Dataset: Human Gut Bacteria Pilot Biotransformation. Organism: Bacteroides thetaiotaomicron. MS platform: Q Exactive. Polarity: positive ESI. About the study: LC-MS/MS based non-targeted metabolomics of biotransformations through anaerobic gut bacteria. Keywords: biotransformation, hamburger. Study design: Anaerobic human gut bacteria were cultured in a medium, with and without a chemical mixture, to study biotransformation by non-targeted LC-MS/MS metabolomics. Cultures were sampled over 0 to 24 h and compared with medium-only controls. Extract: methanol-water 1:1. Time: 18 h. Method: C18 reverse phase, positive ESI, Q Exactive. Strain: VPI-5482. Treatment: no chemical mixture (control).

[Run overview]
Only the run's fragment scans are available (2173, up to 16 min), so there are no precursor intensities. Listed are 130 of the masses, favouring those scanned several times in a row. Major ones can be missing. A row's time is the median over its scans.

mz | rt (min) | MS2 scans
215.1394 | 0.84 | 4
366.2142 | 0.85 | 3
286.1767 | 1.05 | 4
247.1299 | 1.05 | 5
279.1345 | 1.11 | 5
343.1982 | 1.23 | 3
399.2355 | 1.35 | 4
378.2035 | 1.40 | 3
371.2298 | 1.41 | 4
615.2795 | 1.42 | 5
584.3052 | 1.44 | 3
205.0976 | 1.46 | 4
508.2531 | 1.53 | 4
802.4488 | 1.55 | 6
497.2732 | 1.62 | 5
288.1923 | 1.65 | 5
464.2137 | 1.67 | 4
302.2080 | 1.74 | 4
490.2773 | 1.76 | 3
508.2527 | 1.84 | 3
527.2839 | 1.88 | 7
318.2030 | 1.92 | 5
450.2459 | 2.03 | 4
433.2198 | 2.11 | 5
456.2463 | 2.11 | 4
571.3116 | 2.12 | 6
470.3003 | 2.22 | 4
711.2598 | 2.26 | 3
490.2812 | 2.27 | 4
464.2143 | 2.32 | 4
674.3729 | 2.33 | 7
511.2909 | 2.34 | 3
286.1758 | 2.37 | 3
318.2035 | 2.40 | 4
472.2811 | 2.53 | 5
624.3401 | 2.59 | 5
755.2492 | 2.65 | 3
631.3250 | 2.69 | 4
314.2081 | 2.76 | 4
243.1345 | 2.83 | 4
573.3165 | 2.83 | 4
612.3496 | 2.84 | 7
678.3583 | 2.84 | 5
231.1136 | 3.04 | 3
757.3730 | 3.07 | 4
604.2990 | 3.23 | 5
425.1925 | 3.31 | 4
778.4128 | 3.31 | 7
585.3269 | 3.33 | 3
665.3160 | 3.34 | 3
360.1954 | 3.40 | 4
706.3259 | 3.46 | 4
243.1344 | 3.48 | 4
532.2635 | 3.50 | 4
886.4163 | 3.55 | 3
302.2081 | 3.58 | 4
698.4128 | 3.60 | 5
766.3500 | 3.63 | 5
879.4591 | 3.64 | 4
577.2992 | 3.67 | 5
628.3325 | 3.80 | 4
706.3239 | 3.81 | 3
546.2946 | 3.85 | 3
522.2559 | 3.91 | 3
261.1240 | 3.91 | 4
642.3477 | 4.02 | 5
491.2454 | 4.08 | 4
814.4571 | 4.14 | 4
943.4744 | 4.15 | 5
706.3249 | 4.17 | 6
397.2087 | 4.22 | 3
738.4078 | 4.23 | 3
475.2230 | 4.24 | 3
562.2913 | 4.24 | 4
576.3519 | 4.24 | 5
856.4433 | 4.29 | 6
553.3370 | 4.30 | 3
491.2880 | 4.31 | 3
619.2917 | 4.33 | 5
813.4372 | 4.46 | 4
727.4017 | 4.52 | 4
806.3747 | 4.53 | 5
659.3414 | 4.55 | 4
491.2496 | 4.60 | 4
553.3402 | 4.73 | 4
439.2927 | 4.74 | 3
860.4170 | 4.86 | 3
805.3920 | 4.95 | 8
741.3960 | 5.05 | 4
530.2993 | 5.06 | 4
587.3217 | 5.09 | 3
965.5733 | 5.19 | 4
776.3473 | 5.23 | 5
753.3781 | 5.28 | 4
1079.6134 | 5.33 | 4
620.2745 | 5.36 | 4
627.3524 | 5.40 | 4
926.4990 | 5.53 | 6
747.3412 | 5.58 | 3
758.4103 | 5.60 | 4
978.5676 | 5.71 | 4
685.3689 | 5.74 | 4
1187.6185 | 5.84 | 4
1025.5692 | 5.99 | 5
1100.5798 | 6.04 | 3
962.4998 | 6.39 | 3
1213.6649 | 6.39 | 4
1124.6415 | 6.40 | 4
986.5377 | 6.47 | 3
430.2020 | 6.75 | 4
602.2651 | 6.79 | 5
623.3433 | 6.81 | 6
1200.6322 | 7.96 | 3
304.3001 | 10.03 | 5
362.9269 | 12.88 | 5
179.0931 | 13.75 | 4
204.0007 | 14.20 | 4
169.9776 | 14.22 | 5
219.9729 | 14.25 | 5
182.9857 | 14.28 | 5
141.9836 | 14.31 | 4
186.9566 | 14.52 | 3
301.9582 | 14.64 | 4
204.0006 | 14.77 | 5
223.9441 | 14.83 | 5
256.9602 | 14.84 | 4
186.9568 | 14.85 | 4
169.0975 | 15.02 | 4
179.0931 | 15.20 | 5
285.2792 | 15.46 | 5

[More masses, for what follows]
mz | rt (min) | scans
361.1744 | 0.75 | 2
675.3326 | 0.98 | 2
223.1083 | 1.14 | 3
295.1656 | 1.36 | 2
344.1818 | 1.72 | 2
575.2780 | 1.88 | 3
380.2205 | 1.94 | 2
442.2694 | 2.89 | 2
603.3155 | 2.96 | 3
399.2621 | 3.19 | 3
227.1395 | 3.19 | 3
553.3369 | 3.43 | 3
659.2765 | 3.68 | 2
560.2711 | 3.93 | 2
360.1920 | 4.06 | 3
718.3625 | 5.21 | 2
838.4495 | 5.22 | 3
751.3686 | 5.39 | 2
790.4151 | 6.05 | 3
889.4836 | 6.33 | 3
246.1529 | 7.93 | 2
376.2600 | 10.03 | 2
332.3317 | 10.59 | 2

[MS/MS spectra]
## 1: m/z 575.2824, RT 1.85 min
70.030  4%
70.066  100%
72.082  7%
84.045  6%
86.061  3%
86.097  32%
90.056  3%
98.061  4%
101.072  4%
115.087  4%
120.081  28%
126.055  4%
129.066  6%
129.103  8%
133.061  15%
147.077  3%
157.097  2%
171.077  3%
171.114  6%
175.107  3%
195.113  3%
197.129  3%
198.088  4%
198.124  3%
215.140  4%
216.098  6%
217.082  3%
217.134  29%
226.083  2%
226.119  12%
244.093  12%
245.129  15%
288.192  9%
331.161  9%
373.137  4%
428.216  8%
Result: Tentatively NC(=O)CCC(NC(=O)C1CCCN1C(=O)C1CCCN1C(=O)C(N)Cc1ccccc1)C(=O)NC(CO)C(=O)O or a related isomer (C27H38N6O8, [M+H]+). (p = 0.60).
Assigned peaks: 428.216 = C18H30N5O7+ (loss of C9H9NO); 288.192 = C13H26N3O4+; 245.129 = C14H17N2O2+; 244.093 = C9H14N3O5+; 226.119 = C10H16N3O3+; 217.134 = C13H17N2O+; 216.098 = C8H14N3O4+; 198.088 = C8H12N3O3+; 171.114 = C8H15N2O2+; 133.061 = C4H9N2O3+; 129.103 = C6H13N2O+; 129.066 = C5H9N2O2+; 126.055 = C6H8NO2+; 120.081 = C8H10N+; 101.072 = C4H9N2O+; 86.097 = C5H12N+; 84.045 = C4H6NO+; 72.082 = C4H10N+; 70.066 = C4H8N+; 70.030 = C3H4NO+

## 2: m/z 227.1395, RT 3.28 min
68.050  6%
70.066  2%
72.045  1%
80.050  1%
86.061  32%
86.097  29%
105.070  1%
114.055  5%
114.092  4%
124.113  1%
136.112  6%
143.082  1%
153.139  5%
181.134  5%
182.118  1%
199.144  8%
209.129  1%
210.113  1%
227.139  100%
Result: Neutral formula C11H18N2O3 ([M+H]+); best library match cyclo(L-Leu-L-4-Hyp), SMILES CC(C)CC1NC(=O)C2CC(O)CN2C1=O. Stereochemistry is not determined.
Assigned peaks: 227.139 = C11H19N2O3+ precursor; 199.144 = C10H19N2O2+ (loss of CO); 181.134 = C10H17N2O+ (loss of CH2O2); 153.139 = C9H17N2+ (loss of C2H2O3); 143.082 = C6H11N2O2+ (loss of C5H8O); 136.112 = C9H14N+ (loss of C2H5NO3); 114.092 = C6H12NO+ (loss of C5H7NO2); 114.055 = C5H8NO2+ (loss of C6H11NO); 86.097 = C5H12N+ (loss of C6H7NO3); 86.061 = C4H8NO+ (loss of C7H11NO2); 68.050 = C4H6N+ (loss of C7H13NO3)

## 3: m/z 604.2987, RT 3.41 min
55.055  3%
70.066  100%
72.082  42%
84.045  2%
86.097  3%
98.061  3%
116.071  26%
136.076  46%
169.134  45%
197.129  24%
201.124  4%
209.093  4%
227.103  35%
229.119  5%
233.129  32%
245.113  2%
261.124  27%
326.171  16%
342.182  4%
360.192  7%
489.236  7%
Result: [M+H]+ of C29H41N5O9; probably beta-casochemotide-1, CC(C)C(NC(=O)C1CCCN1C(=O)C(N)Cc1ccc(O)cc1)C(=O)NC(CCC(=O)O)C(=O)N1CCCC1C(=O)O or a near isomer. (p = 0.77).
Assigned peaks: 489.236 = C24H33N4O7+ (loss of C5H9NO2); 360.192 = C19H26N3O4+; 342.182 = C19H24N3O3+; 326.171 = C15H24N3O5+; 261.124 = C14H17N2O3+; 233.129 = C13H17N2O2+; 229.119 = C10H17N2O4+; 227.103 = C10H15N2O4+; 209.093 = C10H13N2O3+; 201.124 = C9H17N2O3+; 197.129 = C10H17N2O2+; 169.134 = C9H17N2O+; 136.076 = C8H10NO+; 116.071 = C5H10NO2+; 72.082 = C4H10N+; 70.066 = C4H8N+

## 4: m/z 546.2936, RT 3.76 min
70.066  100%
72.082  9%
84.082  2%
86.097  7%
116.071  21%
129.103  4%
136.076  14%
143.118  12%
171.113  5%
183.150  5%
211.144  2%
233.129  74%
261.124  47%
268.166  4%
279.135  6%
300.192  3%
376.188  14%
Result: Tentatively CC(N)C(=O)NC(C(=O)N1CCCC1C(=O)NC(Cc1ccc(O)cc1)C(=O)N1CCCC1C(=O)O)C(C)C or a related isomer (C27H39N5O7, [M+H]+). (p = 0.58).
Assigned peaks: 376.188 = C19H26N3O5+ (loss of C8H14N2O2); 279.135 = C14H19N2O4+; 268.166 = C13H22N3O3+; 261.124 = C14H17N2O3+; 233.129 = C13H17N2O2+; 183.150 = C10H19N2O+; 171.113 = C8H15N2O2+; 143.118 = C7H15N2O+; 136.076 = C8H10NO+; 129.103 = C6H13N2O+; 116.071 = C5H10NO2+; 86.097 = C5H12N+; 72.082 = C4H10N+; 70.066 = C4H8N+

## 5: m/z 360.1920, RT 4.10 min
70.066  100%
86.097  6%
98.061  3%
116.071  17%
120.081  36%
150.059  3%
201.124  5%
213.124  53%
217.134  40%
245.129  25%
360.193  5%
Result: [M+H]+ of C19H25N3O4; probably Phe-Pro-Pro, NC(Cc1ccccc1)C(=O)N1CCCC1C(=O)N1CCCC1C(=O)O or a near isomer. (p = 0.74). Likely class: Polypeptides.
Assigned peaks: 360.193 = C19H26N3O4+ precursor; 245.129 = C14H17N2O2+ (loss of C5H9NO2); 217.134 = C13H17N2O+ (loss of C6H9NO3); 213.124 = C10H17N2O3+ (loss of C9H9NO); 201.124 = C9H17N2O3+ (loss of C10H9NO); 120.081 = C8H10N+; 116.071 = C5H10NO2+; 86.097 = C5H12N+; 70.066 = C4H8N+

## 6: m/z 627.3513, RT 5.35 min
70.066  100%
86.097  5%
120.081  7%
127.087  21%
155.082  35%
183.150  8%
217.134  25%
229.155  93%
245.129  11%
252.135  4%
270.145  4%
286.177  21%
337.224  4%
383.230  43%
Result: [M+H]+ of C32H46N6O7; probably Isoleucine, L-prolyl-phenylalanyl-prolylglycyl-prolyl-, CCC(C)C(NC(=O)C1CCCN1C(=O)CNC(=O)C1CCCN1C(=O)C(Cc1ccccc1)NC(=O)C1CCCN1)C(=O)O or a near isomer. (p = 0.74).
Assigned peaks: 383.230 = C18H31N4O5+; 286.177 = C13H24N3O4+; 245.129 = C14H17N2O2+; 229.155 = C11H21N2O3+; 217.134 = C13H17N2O+; 183.150 = C10H19N2O+; 155.082 = C7H11N2O2+; 127.087 = C6H11N2O+; 120.081 = C8H10N+; 86.097 = C5H12N+; 70.066 = C4H8N+

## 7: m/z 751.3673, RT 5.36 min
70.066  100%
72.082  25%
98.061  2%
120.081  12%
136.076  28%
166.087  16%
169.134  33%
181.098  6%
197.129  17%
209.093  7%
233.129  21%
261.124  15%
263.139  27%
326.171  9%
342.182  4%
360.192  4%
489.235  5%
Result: Tentatively CC(C)C(NC(=O)C1CCCN1C(=O)C(N)Cc1ccc(O)cc1)C(=O)NC(CCC(=O)O)C(=O)N1CCCC1C(=O)NC(Cc1ccccc1)C(=O)O or a related isomer (C38H50N6O10, [M+H]+). (p = 0.63).
Assigned peaks: 489.235 = C24H33N4O7+; 326.171 = C15H24N3O5+; 263.139 = C14H19N2O3+; 261.124 = C14H17N2O3+; 233.129 = C13H17N2O2+; 209.093 = C10H13N2O3+; 197.129 = C10H17N2O2+; 181.098 = C9H13N2O2+; 169.134 = C9H17N2O+; 166.087 = C9H12NO2+; 136.076 = C8H10NO+; 120.081 = C8H10N+; 72.082 = C4H10N+; 70.066 = C4H8N+

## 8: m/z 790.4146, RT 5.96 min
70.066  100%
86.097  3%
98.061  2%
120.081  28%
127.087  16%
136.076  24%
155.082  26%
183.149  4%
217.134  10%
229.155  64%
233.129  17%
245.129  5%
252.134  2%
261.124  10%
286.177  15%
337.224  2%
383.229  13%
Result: Tentatively CCC(C)C(NC(=O)C1CCCN1C(=O)CNC(=O)C1CCCN1C(=O)C(Cc1ccccc1)NC(=O)C1CCCN1C(=O)C(N)Cc1ccc(O)cc1)C(=O)O or a related isomer (C41H55N7O9, [M+H]+). (p = 0.70).
Assigned peaks: 286.177 = C13H24N3O4+; 261.124 = C14H17N2O3+; 245.129 = C14H17N2O2+; 233.129 = C13H17N2O2+; 229.155 = C11H21N2O3+; 217.134 = C13H17N2O+; 183.149 = C10H19N2O+; 155.082 = C7H11N2O2+; 136.076 = C8H10NO+; 127.087 = C6H11N2O+; 120.081 = C8H10N+; 70.066 = C4H8N+

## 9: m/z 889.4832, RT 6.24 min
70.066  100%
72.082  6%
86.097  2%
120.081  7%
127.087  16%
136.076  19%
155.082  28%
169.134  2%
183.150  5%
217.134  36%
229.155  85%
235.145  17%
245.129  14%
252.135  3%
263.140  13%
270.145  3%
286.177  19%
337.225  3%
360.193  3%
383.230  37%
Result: Tentatively CCC(C)C(NC(=O)C1CCCN1C(=O)CNC(=O)C1CCCN1C(=O)C(Cc1ccccc1)NC(=O)C1CCCN1C(=O)C(Cc1ccc(O)cc1)NC(=O)C(N)C(C)C)C(=O)O or a related isomer (C46H64N8O10, [M+H]+). (p = 0.52).
Assigned peaks: 286.177 = C13H24N3O4+; 263.140 = C14H19N2O3+; 245.129 = C14H17N2O2+; 235.145 = C13H19N2O2+; 229.155 = C11H21N2O3+; 217.134 = C13H17N2O+; 183.150 = C10H19N2O+; 155.082 = C7H11N2O2+; 136.076 = C8H10NO+; 127.087 = C6H11N2O+; 120.081 = C8H10N+; 72.082 = C4H10N+; 70.066 = C4H8N+
Structure candidates for C46H64N8O10 [M+H]+, most likely first: CCC(C)C(NC(=O)C1CCCN1C(=O)CNC(=O)C1CCCN1C(=O)C(Cc1ccccc1)NC(=O)C1CCCN1C(=O)C(Cc1ccc(O)cc1)NC(=O)C(N)C(C)C)C(=O)O (0.23); CCC(C)C(NC(=O)C1CCCN1C(=O)CNC(=O)C1CCCN1C(=O)C(Cc1ccccc1)NC(=O)C1CCCN1C(=O)C(NC(=O)C(N)Cc1ccc(O)cc1)C(C)C)C(=O)O (in silico) (0.03); something else (0.74)

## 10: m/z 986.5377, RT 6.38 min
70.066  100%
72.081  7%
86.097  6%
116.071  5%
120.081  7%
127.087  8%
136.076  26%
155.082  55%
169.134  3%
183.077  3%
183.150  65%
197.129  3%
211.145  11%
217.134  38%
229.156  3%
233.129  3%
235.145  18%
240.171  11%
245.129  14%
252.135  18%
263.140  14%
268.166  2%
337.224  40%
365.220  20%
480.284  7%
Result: Tentatively CCC(C)C(NC(=O)C1CCCN1C(=O)CNC(=O)C1CCCN1C(=O)C(Cc1ccccc1)NC(=O)C1CCCN1C(=O)C(Cc1ccc(O)cc1)NC(=O)C(N)C(C)C)C(=O)N1CCCC1C(=O)O or a related isomer (C51H71N9O11, [M+H]+). (p = 0.52).
Assigned peaks: 263.140 = C14H19N2O3+; 252.135 = C12H18N3O3+; 245.129 = C14H17N2O2+; 240.171 = C12H22N3O2+; 235.145 = C13H19N2O2+; 217.134 = C13H17N2O+; 211.145 = C11H19N2O2+; 183.150 = C10H19N2O+; 155.082 = C7H11N2O2+; 136.076 = C8H10NO+; 127.087 = C6H11N2O+; 120.081 = C8H10N+; 116.071 = C5H10NO2+; 86.097 = C5H12N+; 72.081 = C4H10N+; 70.066 = C4H8N+
Structure candidates for C51H71N9O11 [M+H]+, most likely first: CCC(C)C(NC(=O)C1CCCN1C(=O)CNC(=O)C1CCCN1C(=O)C(Cc1ccccc1)NC(=O)C1CCCN1C(=O)C(Cc1ccc(O)cc1)NC(=O)C(N)C(C)C)C(=O)N1CCCC1C(=O)O (0.35); something else (0.65)

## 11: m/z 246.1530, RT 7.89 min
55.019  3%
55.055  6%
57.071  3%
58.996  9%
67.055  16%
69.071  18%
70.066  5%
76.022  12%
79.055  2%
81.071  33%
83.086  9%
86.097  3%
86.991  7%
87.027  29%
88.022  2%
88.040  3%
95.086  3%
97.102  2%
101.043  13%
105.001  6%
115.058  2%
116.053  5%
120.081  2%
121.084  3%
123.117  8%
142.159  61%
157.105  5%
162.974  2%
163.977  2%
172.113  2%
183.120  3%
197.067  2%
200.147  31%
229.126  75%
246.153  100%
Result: [M+H]+ of C12H23NO2S, probably 2-octyl-1,3-thiazolidine-4-carboxylic acid, CCCCCCCCC1NC(C(=O)O)CS1. (p = 0.70).
Assigned peaks: 246.153 = C12H24NO2S+ precursor; 229.126 = C12H21O2S+ (loss of NH3); 200.147 = C11H22NS+ (loss of CH2O2); 183.120 = C11H19S+ (loss of CH5NO2); 157.105 = C9H17S+ (loss of C3H7NO2); 142.159 = C9H20N+ (loss of C3H4O2S); 123.117 = C9H15+ (loss of C3H9NO2S); 116.053 = C5H10NS+ (loss of C7H14O2); 105.001 = C3H5O2S+ (loss of C9H19N); 101.043 = C5H9S+ (loss of C7H15NO2); 87.027 = C4H7S+ (loss of C8H17NO2); 86.991 = C3H3OS+ (loss of C9H21NO); 83.086 = C6H11+ (loss of C6H13NO2S); 81.071 = C6H9+ (loss of C6H15NO2S); 76.022 = C2H6NS+ (loss of C10H18O2); 70.066 = C4H8N+ (loss of C8H16O2S); 69.071 = C5H9+ (loss of C7H15NO2S); 67.055 = C5H7+ (loss of C7H17NO2S); 58.996 = C2H3S+ (loss of C10H21NO2); 57.071 = C4H9+ from *CCCC; 55.055 = C4H7+ (loss of C8H17NO2S)
Structure candidates for C12H23NO2S [M+H]+, most likely first: 2-octyl-1,3-thiazolidine-4-carboxylic acid, CCCCCCCCC1NC(C(=O)O)CS1 (0.70); something else (0.30)

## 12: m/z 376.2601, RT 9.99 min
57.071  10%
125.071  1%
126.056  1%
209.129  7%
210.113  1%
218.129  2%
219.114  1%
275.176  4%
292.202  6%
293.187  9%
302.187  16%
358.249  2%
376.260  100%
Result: [M+H]+ of C21H33N3O3, probably CC(C)(C)C(=O)Nc1cc(NC(=O)C(C)(C)C)cc(NC(=O)C(C)(C)C)c1. (p = 0.75).
Assigned peaks: 376.260 = C21H34N3O3+ precursor; 358.249 = C21H32N3O2+ (loss of H2O); 302.187 = C17H24N3O2+ (loss of C4H10O); 293.187 = C16H25N2O3+ (loss of C5H9N); 292.202 = C16H26N3O2+ from *Nc1cc(NC(=O)C(C)(C)C)cc(NC(=O)C(C)(C)C)c1; 275.176 = C16H23N2O2+ from *c1cc(NC(=O)C(C)(C)C)cc(NC(=O)C(C)(C)C)c1; 219.114 = C12H15N2O2+ (loss of C9H19NO); 218.129 = C12H16N3O+ (loss of C9H18O2); 210.113 = C11H16NO3+ (loss of C10H18N2); 209.129 = C11H17N2O2+ (loss of C10H17NO); 126.056 = C6H8NO2+; 57.071 = C4H9+ from *C(C)(C)C
Structure candidates for C21H33N3O3 [M+H]+, most likely first: CC(C)(C)C(=O)Nc1cc(NC(=O)C(C)(C)C)cc(NC(=O)C(C)(C)C)c1 (0.75); something else (0.25)

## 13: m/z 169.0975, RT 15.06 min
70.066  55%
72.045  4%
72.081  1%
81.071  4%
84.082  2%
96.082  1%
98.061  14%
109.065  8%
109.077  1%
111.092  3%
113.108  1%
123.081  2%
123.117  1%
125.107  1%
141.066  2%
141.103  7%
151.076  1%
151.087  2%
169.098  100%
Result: Tentatively Cyclo(-Ala-Pro), CC1N=C(O)C2CCCN2C1=O or a related isomer (C8H12N2O2, [M+H]+). (p = 0.52). Likely class: Carboxylic acids and derivatives.
Assigned peaks: 169.098 = C8H13N2O2+ precursor; 141.103 = C7H13N2O+ (loss of CO); 111.092 = C6H11N2+ (loss of C2H2O2); 109.065 = C7H9O+ (loss of CH4N2O); 98.061 = C5H8NO+ (loss of C3H5NO); 81.071 = C6H9+ (loss of C2H4N2O2); 72.045 = C3H6NO+ (loss of C5H7NO); 70.066 = C4H8N+ (loss of C4H5NO2)
Structure candidates for C8H12N2O2 [M+H]+, most likely first: Cyclo(-Ala-Pro), CC1N=C(O)C2CCCN2C1=O (0.41); something else (0.59)

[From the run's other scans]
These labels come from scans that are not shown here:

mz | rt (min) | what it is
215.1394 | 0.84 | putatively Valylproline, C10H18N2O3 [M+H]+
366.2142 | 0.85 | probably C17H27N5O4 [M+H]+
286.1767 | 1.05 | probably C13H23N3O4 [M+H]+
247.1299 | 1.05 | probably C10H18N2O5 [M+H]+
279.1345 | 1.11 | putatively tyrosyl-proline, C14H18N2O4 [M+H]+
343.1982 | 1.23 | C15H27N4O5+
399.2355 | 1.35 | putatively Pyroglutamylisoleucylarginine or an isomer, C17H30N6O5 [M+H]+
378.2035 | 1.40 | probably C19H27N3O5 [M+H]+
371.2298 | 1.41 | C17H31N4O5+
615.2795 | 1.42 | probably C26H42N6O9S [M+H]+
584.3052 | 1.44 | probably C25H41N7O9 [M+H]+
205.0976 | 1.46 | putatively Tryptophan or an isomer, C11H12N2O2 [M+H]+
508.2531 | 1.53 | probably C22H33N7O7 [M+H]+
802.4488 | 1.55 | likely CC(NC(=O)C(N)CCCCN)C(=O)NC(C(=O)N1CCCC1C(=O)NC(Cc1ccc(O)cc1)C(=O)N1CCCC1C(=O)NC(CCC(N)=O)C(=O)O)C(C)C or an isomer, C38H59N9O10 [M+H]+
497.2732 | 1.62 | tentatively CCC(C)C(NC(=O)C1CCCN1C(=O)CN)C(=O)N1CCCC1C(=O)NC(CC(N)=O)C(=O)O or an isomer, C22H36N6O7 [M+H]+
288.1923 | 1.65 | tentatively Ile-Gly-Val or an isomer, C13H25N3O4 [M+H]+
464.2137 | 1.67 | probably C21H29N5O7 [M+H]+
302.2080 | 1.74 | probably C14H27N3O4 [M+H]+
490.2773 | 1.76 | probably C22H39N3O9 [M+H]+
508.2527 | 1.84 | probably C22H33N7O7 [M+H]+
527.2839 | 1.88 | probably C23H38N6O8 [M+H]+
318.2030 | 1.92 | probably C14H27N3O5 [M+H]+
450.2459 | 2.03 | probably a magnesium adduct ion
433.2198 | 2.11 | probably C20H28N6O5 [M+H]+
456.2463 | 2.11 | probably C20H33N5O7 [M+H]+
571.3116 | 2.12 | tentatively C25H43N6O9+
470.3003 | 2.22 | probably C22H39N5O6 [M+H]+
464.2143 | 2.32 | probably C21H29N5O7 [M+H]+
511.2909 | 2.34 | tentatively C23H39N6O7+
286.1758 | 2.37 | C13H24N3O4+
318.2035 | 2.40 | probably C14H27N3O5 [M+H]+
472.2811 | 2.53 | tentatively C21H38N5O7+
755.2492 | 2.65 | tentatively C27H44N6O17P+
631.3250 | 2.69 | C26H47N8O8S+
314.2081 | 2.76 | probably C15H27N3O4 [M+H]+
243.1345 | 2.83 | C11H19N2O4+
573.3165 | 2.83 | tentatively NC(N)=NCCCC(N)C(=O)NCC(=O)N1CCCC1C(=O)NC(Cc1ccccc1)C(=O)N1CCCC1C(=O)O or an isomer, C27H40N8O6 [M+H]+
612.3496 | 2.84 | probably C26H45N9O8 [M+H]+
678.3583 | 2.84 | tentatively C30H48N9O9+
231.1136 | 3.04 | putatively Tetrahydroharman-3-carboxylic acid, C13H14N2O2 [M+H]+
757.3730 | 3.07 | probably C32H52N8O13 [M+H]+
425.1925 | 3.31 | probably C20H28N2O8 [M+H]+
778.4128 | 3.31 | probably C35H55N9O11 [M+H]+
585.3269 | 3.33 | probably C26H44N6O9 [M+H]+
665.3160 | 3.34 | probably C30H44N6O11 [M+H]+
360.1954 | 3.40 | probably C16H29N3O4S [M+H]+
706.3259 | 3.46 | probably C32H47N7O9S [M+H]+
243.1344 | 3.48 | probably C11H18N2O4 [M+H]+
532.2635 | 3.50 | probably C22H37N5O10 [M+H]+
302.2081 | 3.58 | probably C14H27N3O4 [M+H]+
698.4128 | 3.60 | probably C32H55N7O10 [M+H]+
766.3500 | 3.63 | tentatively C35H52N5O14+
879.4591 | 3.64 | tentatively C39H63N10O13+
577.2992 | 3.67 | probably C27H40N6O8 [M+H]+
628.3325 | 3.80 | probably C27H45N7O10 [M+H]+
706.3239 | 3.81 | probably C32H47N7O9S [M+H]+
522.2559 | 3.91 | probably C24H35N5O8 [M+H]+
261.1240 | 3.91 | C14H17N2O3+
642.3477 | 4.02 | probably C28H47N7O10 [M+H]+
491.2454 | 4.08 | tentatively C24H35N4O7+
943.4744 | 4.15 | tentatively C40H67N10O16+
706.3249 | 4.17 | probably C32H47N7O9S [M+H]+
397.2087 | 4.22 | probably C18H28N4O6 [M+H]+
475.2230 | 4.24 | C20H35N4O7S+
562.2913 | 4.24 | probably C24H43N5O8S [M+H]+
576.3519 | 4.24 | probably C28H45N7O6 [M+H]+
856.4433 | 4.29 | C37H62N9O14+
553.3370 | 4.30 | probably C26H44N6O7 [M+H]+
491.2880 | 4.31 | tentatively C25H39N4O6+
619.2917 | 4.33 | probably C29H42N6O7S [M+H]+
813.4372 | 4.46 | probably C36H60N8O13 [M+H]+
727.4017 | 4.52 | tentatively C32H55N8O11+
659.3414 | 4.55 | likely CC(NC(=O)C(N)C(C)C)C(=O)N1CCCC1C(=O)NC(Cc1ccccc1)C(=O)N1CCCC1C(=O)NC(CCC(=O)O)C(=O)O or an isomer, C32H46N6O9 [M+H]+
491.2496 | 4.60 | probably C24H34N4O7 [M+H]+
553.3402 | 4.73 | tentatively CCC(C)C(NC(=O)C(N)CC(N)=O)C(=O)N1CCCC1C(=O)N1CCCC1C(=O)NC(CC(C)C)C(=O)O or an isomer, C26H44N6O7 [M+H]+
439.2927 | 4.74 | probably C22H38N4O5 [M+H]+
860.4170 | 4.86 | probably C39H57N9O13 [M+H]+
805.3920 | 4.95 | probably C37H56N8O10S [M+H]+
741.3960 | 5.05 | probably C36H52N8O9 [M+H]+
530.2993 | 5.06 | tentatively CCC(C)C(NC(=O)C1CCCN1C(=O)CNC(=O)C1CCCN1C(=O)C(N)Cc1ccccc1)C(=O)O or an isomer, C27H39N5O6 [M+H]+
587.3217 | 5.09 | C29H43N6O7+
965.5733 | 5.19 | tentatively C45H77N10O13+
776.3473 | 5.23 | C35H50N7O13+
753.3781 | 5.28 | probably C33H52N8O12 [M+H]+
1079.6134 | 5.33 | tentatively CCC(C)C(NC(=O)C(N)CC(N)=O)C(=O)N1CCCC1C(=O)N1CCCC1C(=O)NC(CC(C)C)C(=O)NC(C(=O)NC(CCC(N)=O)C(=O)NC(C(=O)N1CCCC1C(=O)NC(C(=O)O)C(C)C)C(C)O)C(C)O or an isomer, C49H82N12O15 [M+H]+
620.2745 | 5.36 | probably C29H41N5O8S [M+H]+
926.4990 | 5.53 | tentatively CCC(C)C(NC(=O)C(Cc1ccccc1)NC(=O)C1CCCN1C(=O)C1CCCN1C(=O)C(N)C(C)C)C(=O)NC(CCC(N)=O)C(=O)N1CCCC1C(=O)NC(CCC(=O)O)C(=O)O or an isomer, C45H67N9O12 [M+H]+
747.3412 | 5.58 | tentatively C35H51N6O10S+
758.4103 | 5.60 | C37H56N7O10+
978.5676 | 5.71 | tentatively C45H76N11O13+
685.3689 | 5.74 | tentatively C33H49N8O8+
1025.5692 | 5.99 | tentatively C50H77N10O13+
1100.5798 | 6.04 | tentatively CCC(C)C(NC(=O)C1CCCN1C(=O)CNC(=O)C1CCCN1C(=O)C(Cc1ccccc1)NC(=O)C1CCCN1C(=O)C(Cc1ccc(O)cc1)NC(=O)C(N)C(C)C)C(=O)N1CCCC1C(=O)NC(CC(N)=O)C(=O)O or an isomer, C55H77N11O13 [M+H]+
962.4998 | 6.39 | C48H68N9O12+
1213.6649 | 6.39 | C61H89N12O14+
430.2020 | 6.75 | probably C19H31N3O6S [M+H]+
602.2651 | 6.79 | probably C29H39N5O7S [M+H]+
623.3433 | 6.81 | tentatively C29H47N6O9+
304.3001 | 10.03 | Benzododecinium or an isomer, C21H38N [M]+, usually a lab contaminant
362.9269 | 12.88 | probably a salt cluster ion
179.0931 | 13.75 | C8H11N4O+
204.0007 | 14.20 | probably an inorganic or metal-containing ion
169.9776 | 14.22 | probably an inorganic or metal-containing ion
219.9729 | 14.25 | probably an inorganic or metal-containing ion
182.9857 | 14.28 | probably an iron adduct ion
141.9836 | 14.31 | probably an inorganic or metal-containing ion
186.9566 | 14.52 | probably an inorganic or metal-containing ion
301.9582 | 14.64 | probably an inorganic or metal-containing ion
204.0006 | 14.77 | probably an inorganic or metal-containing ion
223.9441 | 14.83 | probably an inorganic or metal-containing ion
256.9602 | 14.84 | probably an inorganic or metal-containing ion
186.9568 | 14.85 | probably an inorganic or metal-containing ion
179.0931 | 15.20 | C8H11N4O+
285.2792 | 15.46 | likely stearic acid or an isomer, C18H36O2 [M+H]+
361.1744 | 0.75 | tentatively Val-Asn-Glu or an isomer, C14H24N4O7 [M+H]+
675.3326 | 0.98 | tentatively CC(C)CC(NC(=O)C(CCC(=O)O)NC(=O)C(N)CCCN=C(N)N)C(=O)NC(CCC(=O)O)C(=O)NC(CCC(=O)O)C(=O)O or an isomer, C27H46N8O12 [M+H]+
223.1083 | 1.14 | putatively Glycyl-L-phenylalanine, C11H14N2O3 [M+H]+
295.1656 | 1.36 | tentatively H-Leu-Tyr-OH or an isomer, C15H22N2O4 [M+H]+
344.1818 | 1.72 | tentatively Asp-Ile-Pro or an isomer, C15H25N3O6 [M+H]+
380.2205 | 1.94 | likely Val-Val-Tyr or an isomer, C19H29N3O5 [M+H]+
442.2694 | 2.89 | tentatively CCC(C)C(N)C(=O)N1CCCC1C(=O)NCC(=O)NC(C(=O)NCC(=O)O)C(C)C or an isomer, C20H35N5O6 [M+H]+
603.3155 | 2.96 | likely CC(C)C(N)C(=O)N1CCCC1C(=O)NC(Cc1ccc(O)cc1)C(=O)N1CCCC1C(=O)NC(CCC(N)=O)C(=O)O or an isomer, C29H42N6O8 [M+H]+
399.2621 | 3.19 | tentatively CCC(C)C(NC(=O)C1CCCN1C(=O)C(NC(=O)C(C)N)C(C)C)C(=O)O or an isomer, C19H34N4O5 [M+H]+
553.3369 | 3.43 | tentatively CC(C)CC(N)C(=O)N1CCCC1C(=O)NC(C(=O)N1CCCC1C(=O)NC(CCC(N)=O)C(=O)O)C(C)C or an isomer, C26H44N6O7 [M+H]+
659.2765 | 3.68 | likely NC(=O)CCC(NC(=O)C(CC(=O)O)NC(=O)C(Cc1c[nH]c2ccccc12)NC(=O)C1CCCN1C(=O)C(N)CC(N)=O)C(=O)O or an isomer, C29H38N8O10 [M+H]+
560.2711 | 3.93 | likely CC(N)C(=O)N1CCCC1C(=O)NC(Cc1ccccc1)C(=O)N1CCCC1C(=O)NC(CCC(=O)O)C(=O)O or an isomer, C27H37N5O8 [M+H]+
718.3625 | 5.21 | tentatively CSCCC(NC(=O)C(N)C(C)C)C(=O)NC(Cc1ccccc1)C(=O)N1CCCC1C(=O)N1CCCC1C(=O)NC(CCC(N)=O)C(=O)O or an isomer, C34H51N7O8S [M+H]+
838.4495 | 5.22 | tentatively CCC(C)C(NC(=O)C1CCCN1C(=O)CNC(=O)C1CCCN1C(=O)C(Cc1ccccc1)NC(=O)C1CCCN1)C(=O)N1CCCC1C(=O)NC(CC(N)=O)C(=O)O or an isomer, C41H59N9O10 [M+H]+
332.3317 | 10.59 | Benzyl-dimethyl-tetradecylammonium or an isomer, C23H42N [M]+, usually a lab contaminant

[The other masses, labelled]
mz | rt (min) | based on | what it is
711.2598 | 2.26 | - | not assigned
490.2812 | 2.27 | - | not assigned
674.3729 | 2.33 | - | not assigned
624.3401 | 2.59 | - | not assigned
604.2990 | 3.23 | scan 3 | likely beta-casochemotide-1 or an isomer, C29H41N5O9 [M+H]+
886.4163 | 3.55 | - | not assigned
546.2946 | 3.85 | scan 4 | tentatively CC(N)C(=O)NC(C(=O)N1CCCC1C(=O)NC(Cc1ccc(O)cc1)C(=O)N1CCCC1C(=O)O)C(C)C or an isomer, C27H39N5O7 [M+H]+
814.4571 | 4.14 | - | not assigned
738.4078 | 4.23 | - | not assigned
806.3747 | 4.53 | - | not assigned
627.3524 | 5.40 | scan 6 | likely Isoleucine, L-prolyl-phenylalanyl-prolylglycyl-prolyl- or an isomer, C32H46N6O7 [M+H]+
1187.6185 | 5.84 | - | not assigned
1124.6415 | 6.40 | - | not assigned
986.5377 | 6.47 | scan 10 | tentatively CCC(C)C(NC(=O)C1CCCN1C(=O)CNC(=O)C1CCCN1C(=O)C(Cc1ccccc1)NC(=O)C1CCCN1C(=O)C(Cc1ccc(O)cc1)NC(=O)C(N)C(C)C)C(=O)N1CCCC1C(=O)O or an isomer, C51H71N9O11 [M+H]+
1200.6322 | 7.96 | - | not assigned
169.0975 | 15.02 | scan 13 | tentatively Cyclo(-Ala-Pro) or an isomer, C8H12N2O2 [M+H]+
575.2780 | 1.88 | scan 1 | tentatively NC(=O)CCC(NC(=O)C1CCCN1C(=O)C1CCCN1C(=O)C(N)Cc1ccccc1)C(=O)NC(CO)C(=O)O or an isomer, C27H38N6O8 [M+H]+
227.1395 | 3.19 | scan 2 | putatively cyclo(L-Leu-L-4-Hyp) or an isomer, C11H18N2O3 [M+H]+
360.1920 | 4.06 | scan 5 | likely Phe-Pro-Pro or an isomer, C19H25N3O4 [M+H]+
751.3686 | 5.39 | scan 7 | tentatively CC(C)C(NC(=O)C1CCCN1C(=O)C(N)Cc1ccc(O)cc1)C(=O)NC(CCC(=O)O)C(=O)N1CCCC1C(=O)NC(Cc1ccccc1)C(=O)O or an isomer, C38H50N6O10 [M+H]+
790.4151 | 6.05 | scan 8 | tentatively CCC(C)C(NC(=O)C1CCCN1C(=O)CNC(=O)C1CCCN1C(=O)C(Cc1ccccc1)NC(=O)C1CCCN1C(=O)C(N)Cc1ccc(O)cc1)C(=O)O or an isomer, C41H55N7O9 [M+H]+
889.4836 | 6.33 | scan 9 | tentatively CCC(C)C(NC(=O)C1CCCN1C(=O)CNC(=O)C1CCCN1C(=O)C(Cc1ccccc1)NC(=O)C1CCCN1C(=O)C(Cc1ccc(O)cc1)NC(=O)C(N)C(C)C)C(=O)O or an isomer, C46H64N8O10 [M+H]+
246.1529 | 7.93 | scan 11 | likely 2-octyl-1,3-thiazolidine-4-carboxylic acid, C12H23NO2S [M+H]+
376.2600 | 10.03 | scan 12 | likely CC(C)(C)C(=O)Nc1cc(NC(=O)C(C)(C)C)cc(NC(=O)C(C)(C)C)c1, C21H33N3O3 [M+H]+, usually a lab contaminant

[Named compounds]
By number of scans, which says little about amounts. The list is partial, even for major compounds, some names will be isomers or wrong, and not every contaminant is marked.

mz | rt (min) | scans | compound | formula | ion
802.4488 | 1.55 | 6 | likely CC(NC(=O)C(N)CCCCN)C(=O)NC(C(=O)N1CCCC1C(=O)NC(Cc1ccc(O)cc1)C(=O)N1CCCC1C(=O)NC(CCC(N)=O)C(=O)O)C(C)C or an isomer | C38H59N9O10 | [M+H]+
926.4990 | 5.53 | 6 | tentatively CCC(C)C(NC(=O)C(Cc1ccccc1)NC(=O)C1CCCN1C(=O)C1CCCN1C(=O)C(N)C(C)C)C(=O)NC(CCC(N)=O)C(=O)N1CCCC1C(=O)NC(CCC(=O)O)C(=O)O or an isomer | C45H67N9O12 | [M+H]+
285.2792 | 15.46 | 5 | likely stearic acid or an isomer | C18H36O2 | [M+H]+
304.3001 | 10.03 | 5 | Benzododecinium or an isomer, usually a lab contaminant | C21H38N | [M]+
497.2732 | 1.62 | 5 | tentatively CCC(C)C(NC(=O)C1CCCN1C(=O)CN)C(=O)N1CCCC1C(=O)NC(CC(N)=O)C(=O)O or an isomer | C22H36N6O7 | [M+H]+
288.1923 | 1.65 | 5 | tentatively Ile-Gly-Val or an isomer | C13H25N3O4 | [M+H]+
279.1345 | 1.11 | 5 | putatively tyrosyl-proline | C14H18N2O4 | [M+H]+
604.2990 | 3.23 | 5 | likely beta-casochemotide-1 or an isomer | C29H41N5O9 | [M+H]+
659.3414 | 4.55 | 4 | likely CC(NC(=O)C(N)C(C)C)C(=O)N1CCCC1C(=O)NC(Cc1ccccc1)C(=O)N1CCCC1C(=O)NC(CCC(=O)O)C(=O)O or an isomer | C32H46N6O9 | [M+H]+
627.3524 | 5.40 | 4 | likely Isoleucine, L-prolyl-phenylalanyl-prolylglycyl-prolyl- or an isomer | C32H46N6O7 | [M+H]+
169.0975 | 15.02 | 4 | tentatively Cyclo(-Ala-Pro) or an isomer | C8H12N2O2 | [M+H]+
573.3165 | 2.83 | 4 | tentatively NC(N)=NCCCC(N)C(=O)NCC(=O)N1CCCC1C(=O)NC(Cc1ccccc1)C(=O)N1CCCC1C(=O)O or an isomer | C27H40N8O6 | [M+H]+
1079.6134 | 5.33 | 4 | tentatively CCC(C)C(NC(=O)C(N)CC(N)=O)C(=O)N1CCCC1C(=O)N1CCCC1C(=O)NC(CC(C)C)C(=O)NC(C(=O)NC(CCC(N)=O)C(=O)NC(C(=O)N1CCCC1C(=O)NC(C(=O)O)C(C)C)C(C)O)C(C)O or an isomer | C49H82N12O15 | [M+H]+
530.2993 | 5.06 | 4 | tentatively CCC(C)C(NC(=O)C1CCCN1C(=O)CNC(=O)C1CCCN1C(=O)C(N)Cc1ccccc1)C(=O)O or an isomer | C27H39N5O6 | [M+H]+
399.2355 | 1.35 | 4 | putatively Pyroglutamylisoleucylarginine or an isomer | C17H30N6O5 | [M+H]+
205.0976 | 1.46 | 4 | putatively Tryptophan or an isomer | C11H12N2O2 | [M+H]+
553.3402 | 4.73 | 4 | tentatively CCC(C)C(NC(=O)C(N)CC(N)=O)C(=O)N1CCCC1C(=O)N1CCCC1C(=O)NC(CC(C)C)C(=O)O or an isomer | C26H44N6O7 | [M+H]+
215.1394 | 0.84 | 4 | putatively Valylproline | C10H18N2O3 | [M+H]+
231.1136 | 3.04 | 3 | putatively Tetrahydroharman-3-carboxylic acid | C13H14N2O2 | [M+H]+
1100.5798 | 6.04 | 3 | tentatively CCC(C)C(NC(=O)C1CCCN1C(=O)CNC(=O)C1CCCN1C(=O)C(Cc1ccccc1)NC(=O)C1CCCN1C(=O)C(Cc1ccc(O)cc1)NC(=O)C(N)C(C)C)C(=O)N1CCCC1C(=O)NC(CC(N)=O)C(=O)O or an isomer | C55H77N11O13 | [M+H]+
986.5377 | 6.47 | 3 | tentatively CCC(C)C(NC(=O)C1CCCN1C(=O)CNC(=O)C1CCCN1C(=O)C(Cc1ccccc1)NC(=O)C1CCCN1C(=O)C(Cc1ccc(O)cc1)NC(=O)C(N)C(C)C)C(=O)N1CCCC1C(=O)O or an isomer | C51H71N9O11 | [M+H]+
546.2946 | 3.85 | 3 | tentatively CC(N)C(=O)NC(C(=O)N1CCCC1C(=O)NC(Cc1ccc(O)cc1)C(=O)N1CCCC1C(=O)O)C(C)C or an isomer | C27H39N5O7 | [M+H]+
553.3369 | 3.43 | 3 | tentatively CC(C)CC(N)C(=O)N1CCCC1C(=O)NC(C(=O)N1CCCC1C(=O)NC(CCC(N)=O)C(=O)O)C(C)C or an isomer | C26H44N6O7 | [M+H]+
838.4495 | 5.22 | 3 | tentatively CCC(C)C(NC(=O)C1CCCN1C(=O)CNC(=O)C1CCCN1C(=O)C(Cc1ccccc1)NC(=O)C1CCCN1)C(=O)N1CCCC1C(=O)NC(CC(N)=O)C(=O)O or an isomer | C41H59N9O10 | [M+H]+
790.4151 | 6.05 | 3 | tentatively CCC(C)C(NC(=O)C1CCCN1C(=O)CNC(=O)C1CCCN1C(=O)C(Cc1ccccc1)NC(=O)C1CCCN1C(=O)C(N)Cc1ccc(O)cc1)C(=O)O or an isomer | C41H55N7O9 | [M+H]+
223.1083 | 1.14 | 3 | putatively Glycyl-L-phenylalanine | C11H14N2O3 | [M+H]+
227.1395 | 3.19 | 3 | putatively cyclo(L-Leu-L-4-Hyp) or an isomer | C11H18N2O3 | [M+H]+
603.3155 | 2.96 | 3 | likely CC(C)C(N)C(=O)N1CCCC1C(=O)NC(Cc1ccc(O)cc1)C(=O)N1CCCC1C(=O)NC(CCC(N)=O)C(=O)O or an isomer | C29H42N6O8 | [M+H]+
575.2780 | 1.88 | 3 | tentatively NC(=O)CCC(NC(=O)C1CCCN1C(=O)C1CCCN1C(=O)C(N)Cc1ccccc1)C(=O)NC(CO)C(=O)O or an isomer | C27H38N6O8 | [M+H]+
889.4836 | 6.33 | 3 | tentatively CCC(C)C(NC(=O)C1CCCN1C(=O)CNC(=O)C1CCCN1C(=O)C(Cc1ccccc1)NC(=O)C1CCCN1C(=O)C(Cc1ccc(O)cc1)NC(=O)C(N)C(C)C)C(=O)O or an isomer | C46H64N8O10 | [M+H]+
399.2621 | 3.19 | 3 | tentatively CCC(C)C(NC(=O)C1CCCN1C(=O)C(NC(=O)C(C)N)C(C)C)C(=O)O or an isomer | C19H34N4O5 | [M+H]+
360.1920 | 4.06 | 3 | likely Phe-Pro-Pro or an isomer | C19H25N3O4 | [M+H]+
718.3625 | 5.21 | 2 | tentatively CSCCC(NC(=O)C(N)C(C)C)C(=O)NC(Cc1ccccc1)C(=O)N1CCCC1C(=O)N1CCCC1C(=O)NC(CCC(N)=O)C(=O)O or an isomer | C34H51N7O8S | [M+H]+
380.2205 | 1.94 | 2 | likely Val-Val-Tyr or an isomer | C19H29N3O5 | [M+H]+
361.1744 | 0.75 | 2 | tentatively Val-Asn-Glu or an isomer | C14H24N4O7 | [M+H]+
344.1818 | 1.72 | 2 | tentatively Asp-Ile-Pro or an isomer | C15H25N3O6 | [M+H]+
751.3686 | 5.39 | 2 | tentatively CC(C)C(NC(=O)C1CCCN1C(=O)C(N)Cc1ccc(O)cc1)C(=O)NC(CCC(=O)O)C(=O)N1CCCC1C(=O)NC(Cc1ccccc1)C(=O)O or an isomer | C38H50N6O10 | [M+H]+
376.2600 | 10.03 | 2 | likely CC(C)(C)C(=O)Nc1cc(NC(=O)C(C)(C)C)cc(NC(=O)C(C)(C)C)c1, usually a lab contaminant | C21H33N3O3 | [M+H]+
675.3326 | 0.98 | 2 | tentatively CC(C)CC(NC(=O)C(CCC(=O)O)NC(=O)C(N)CCCN=C(N)N)C(=O)NC(CCC(=O)O)C(=O)NC(CCC(=O)O)C(=O)O or an isomer | C27H46N8O12 | [M+H]+
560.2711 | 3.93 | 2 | likely CC(N)C(=O)N1CCCC1C(=O)NC(Cc1ccccc1)C(=O)N1CCCC1C(=O)NC(CCC(=O)O)C(=O)O or an isomer | C27H37N5O8 | [M+H]+
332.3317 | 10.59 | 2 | Benzyl-dimethyl-tetradecylammonium or an isomer, usually a lab contaminant | C23H42N | [M]+
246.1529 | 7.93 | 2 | likely 2-octyl-1,3-thiazolidine-4-carboxylic acid | C12H23NO2S | [M+H]+
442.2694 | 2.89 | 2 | tentatively CCC(C)C(N)C(=O)N1CCCC1C(=O)NCC(=O)NC(C(=O)NCC(=O)O)C(C)C or an isomer | C20H35N5O6 | [M+H]+
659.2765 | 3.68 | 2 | likely NC(=O)CCC(NC(=O)C(CC(=O)O)NC(=O)C(Cc1c[nH]c2ccccc12)NC(=O)C1CCCN1C(=O)C(N)CC(N)=O)C(=O)O or an isomer | C29H38N8O10 | [M+H]+
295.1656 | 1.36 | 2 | tentatively H-Leu-Tyr-OH or an isomer | C15H22N2O4 | [M+H]+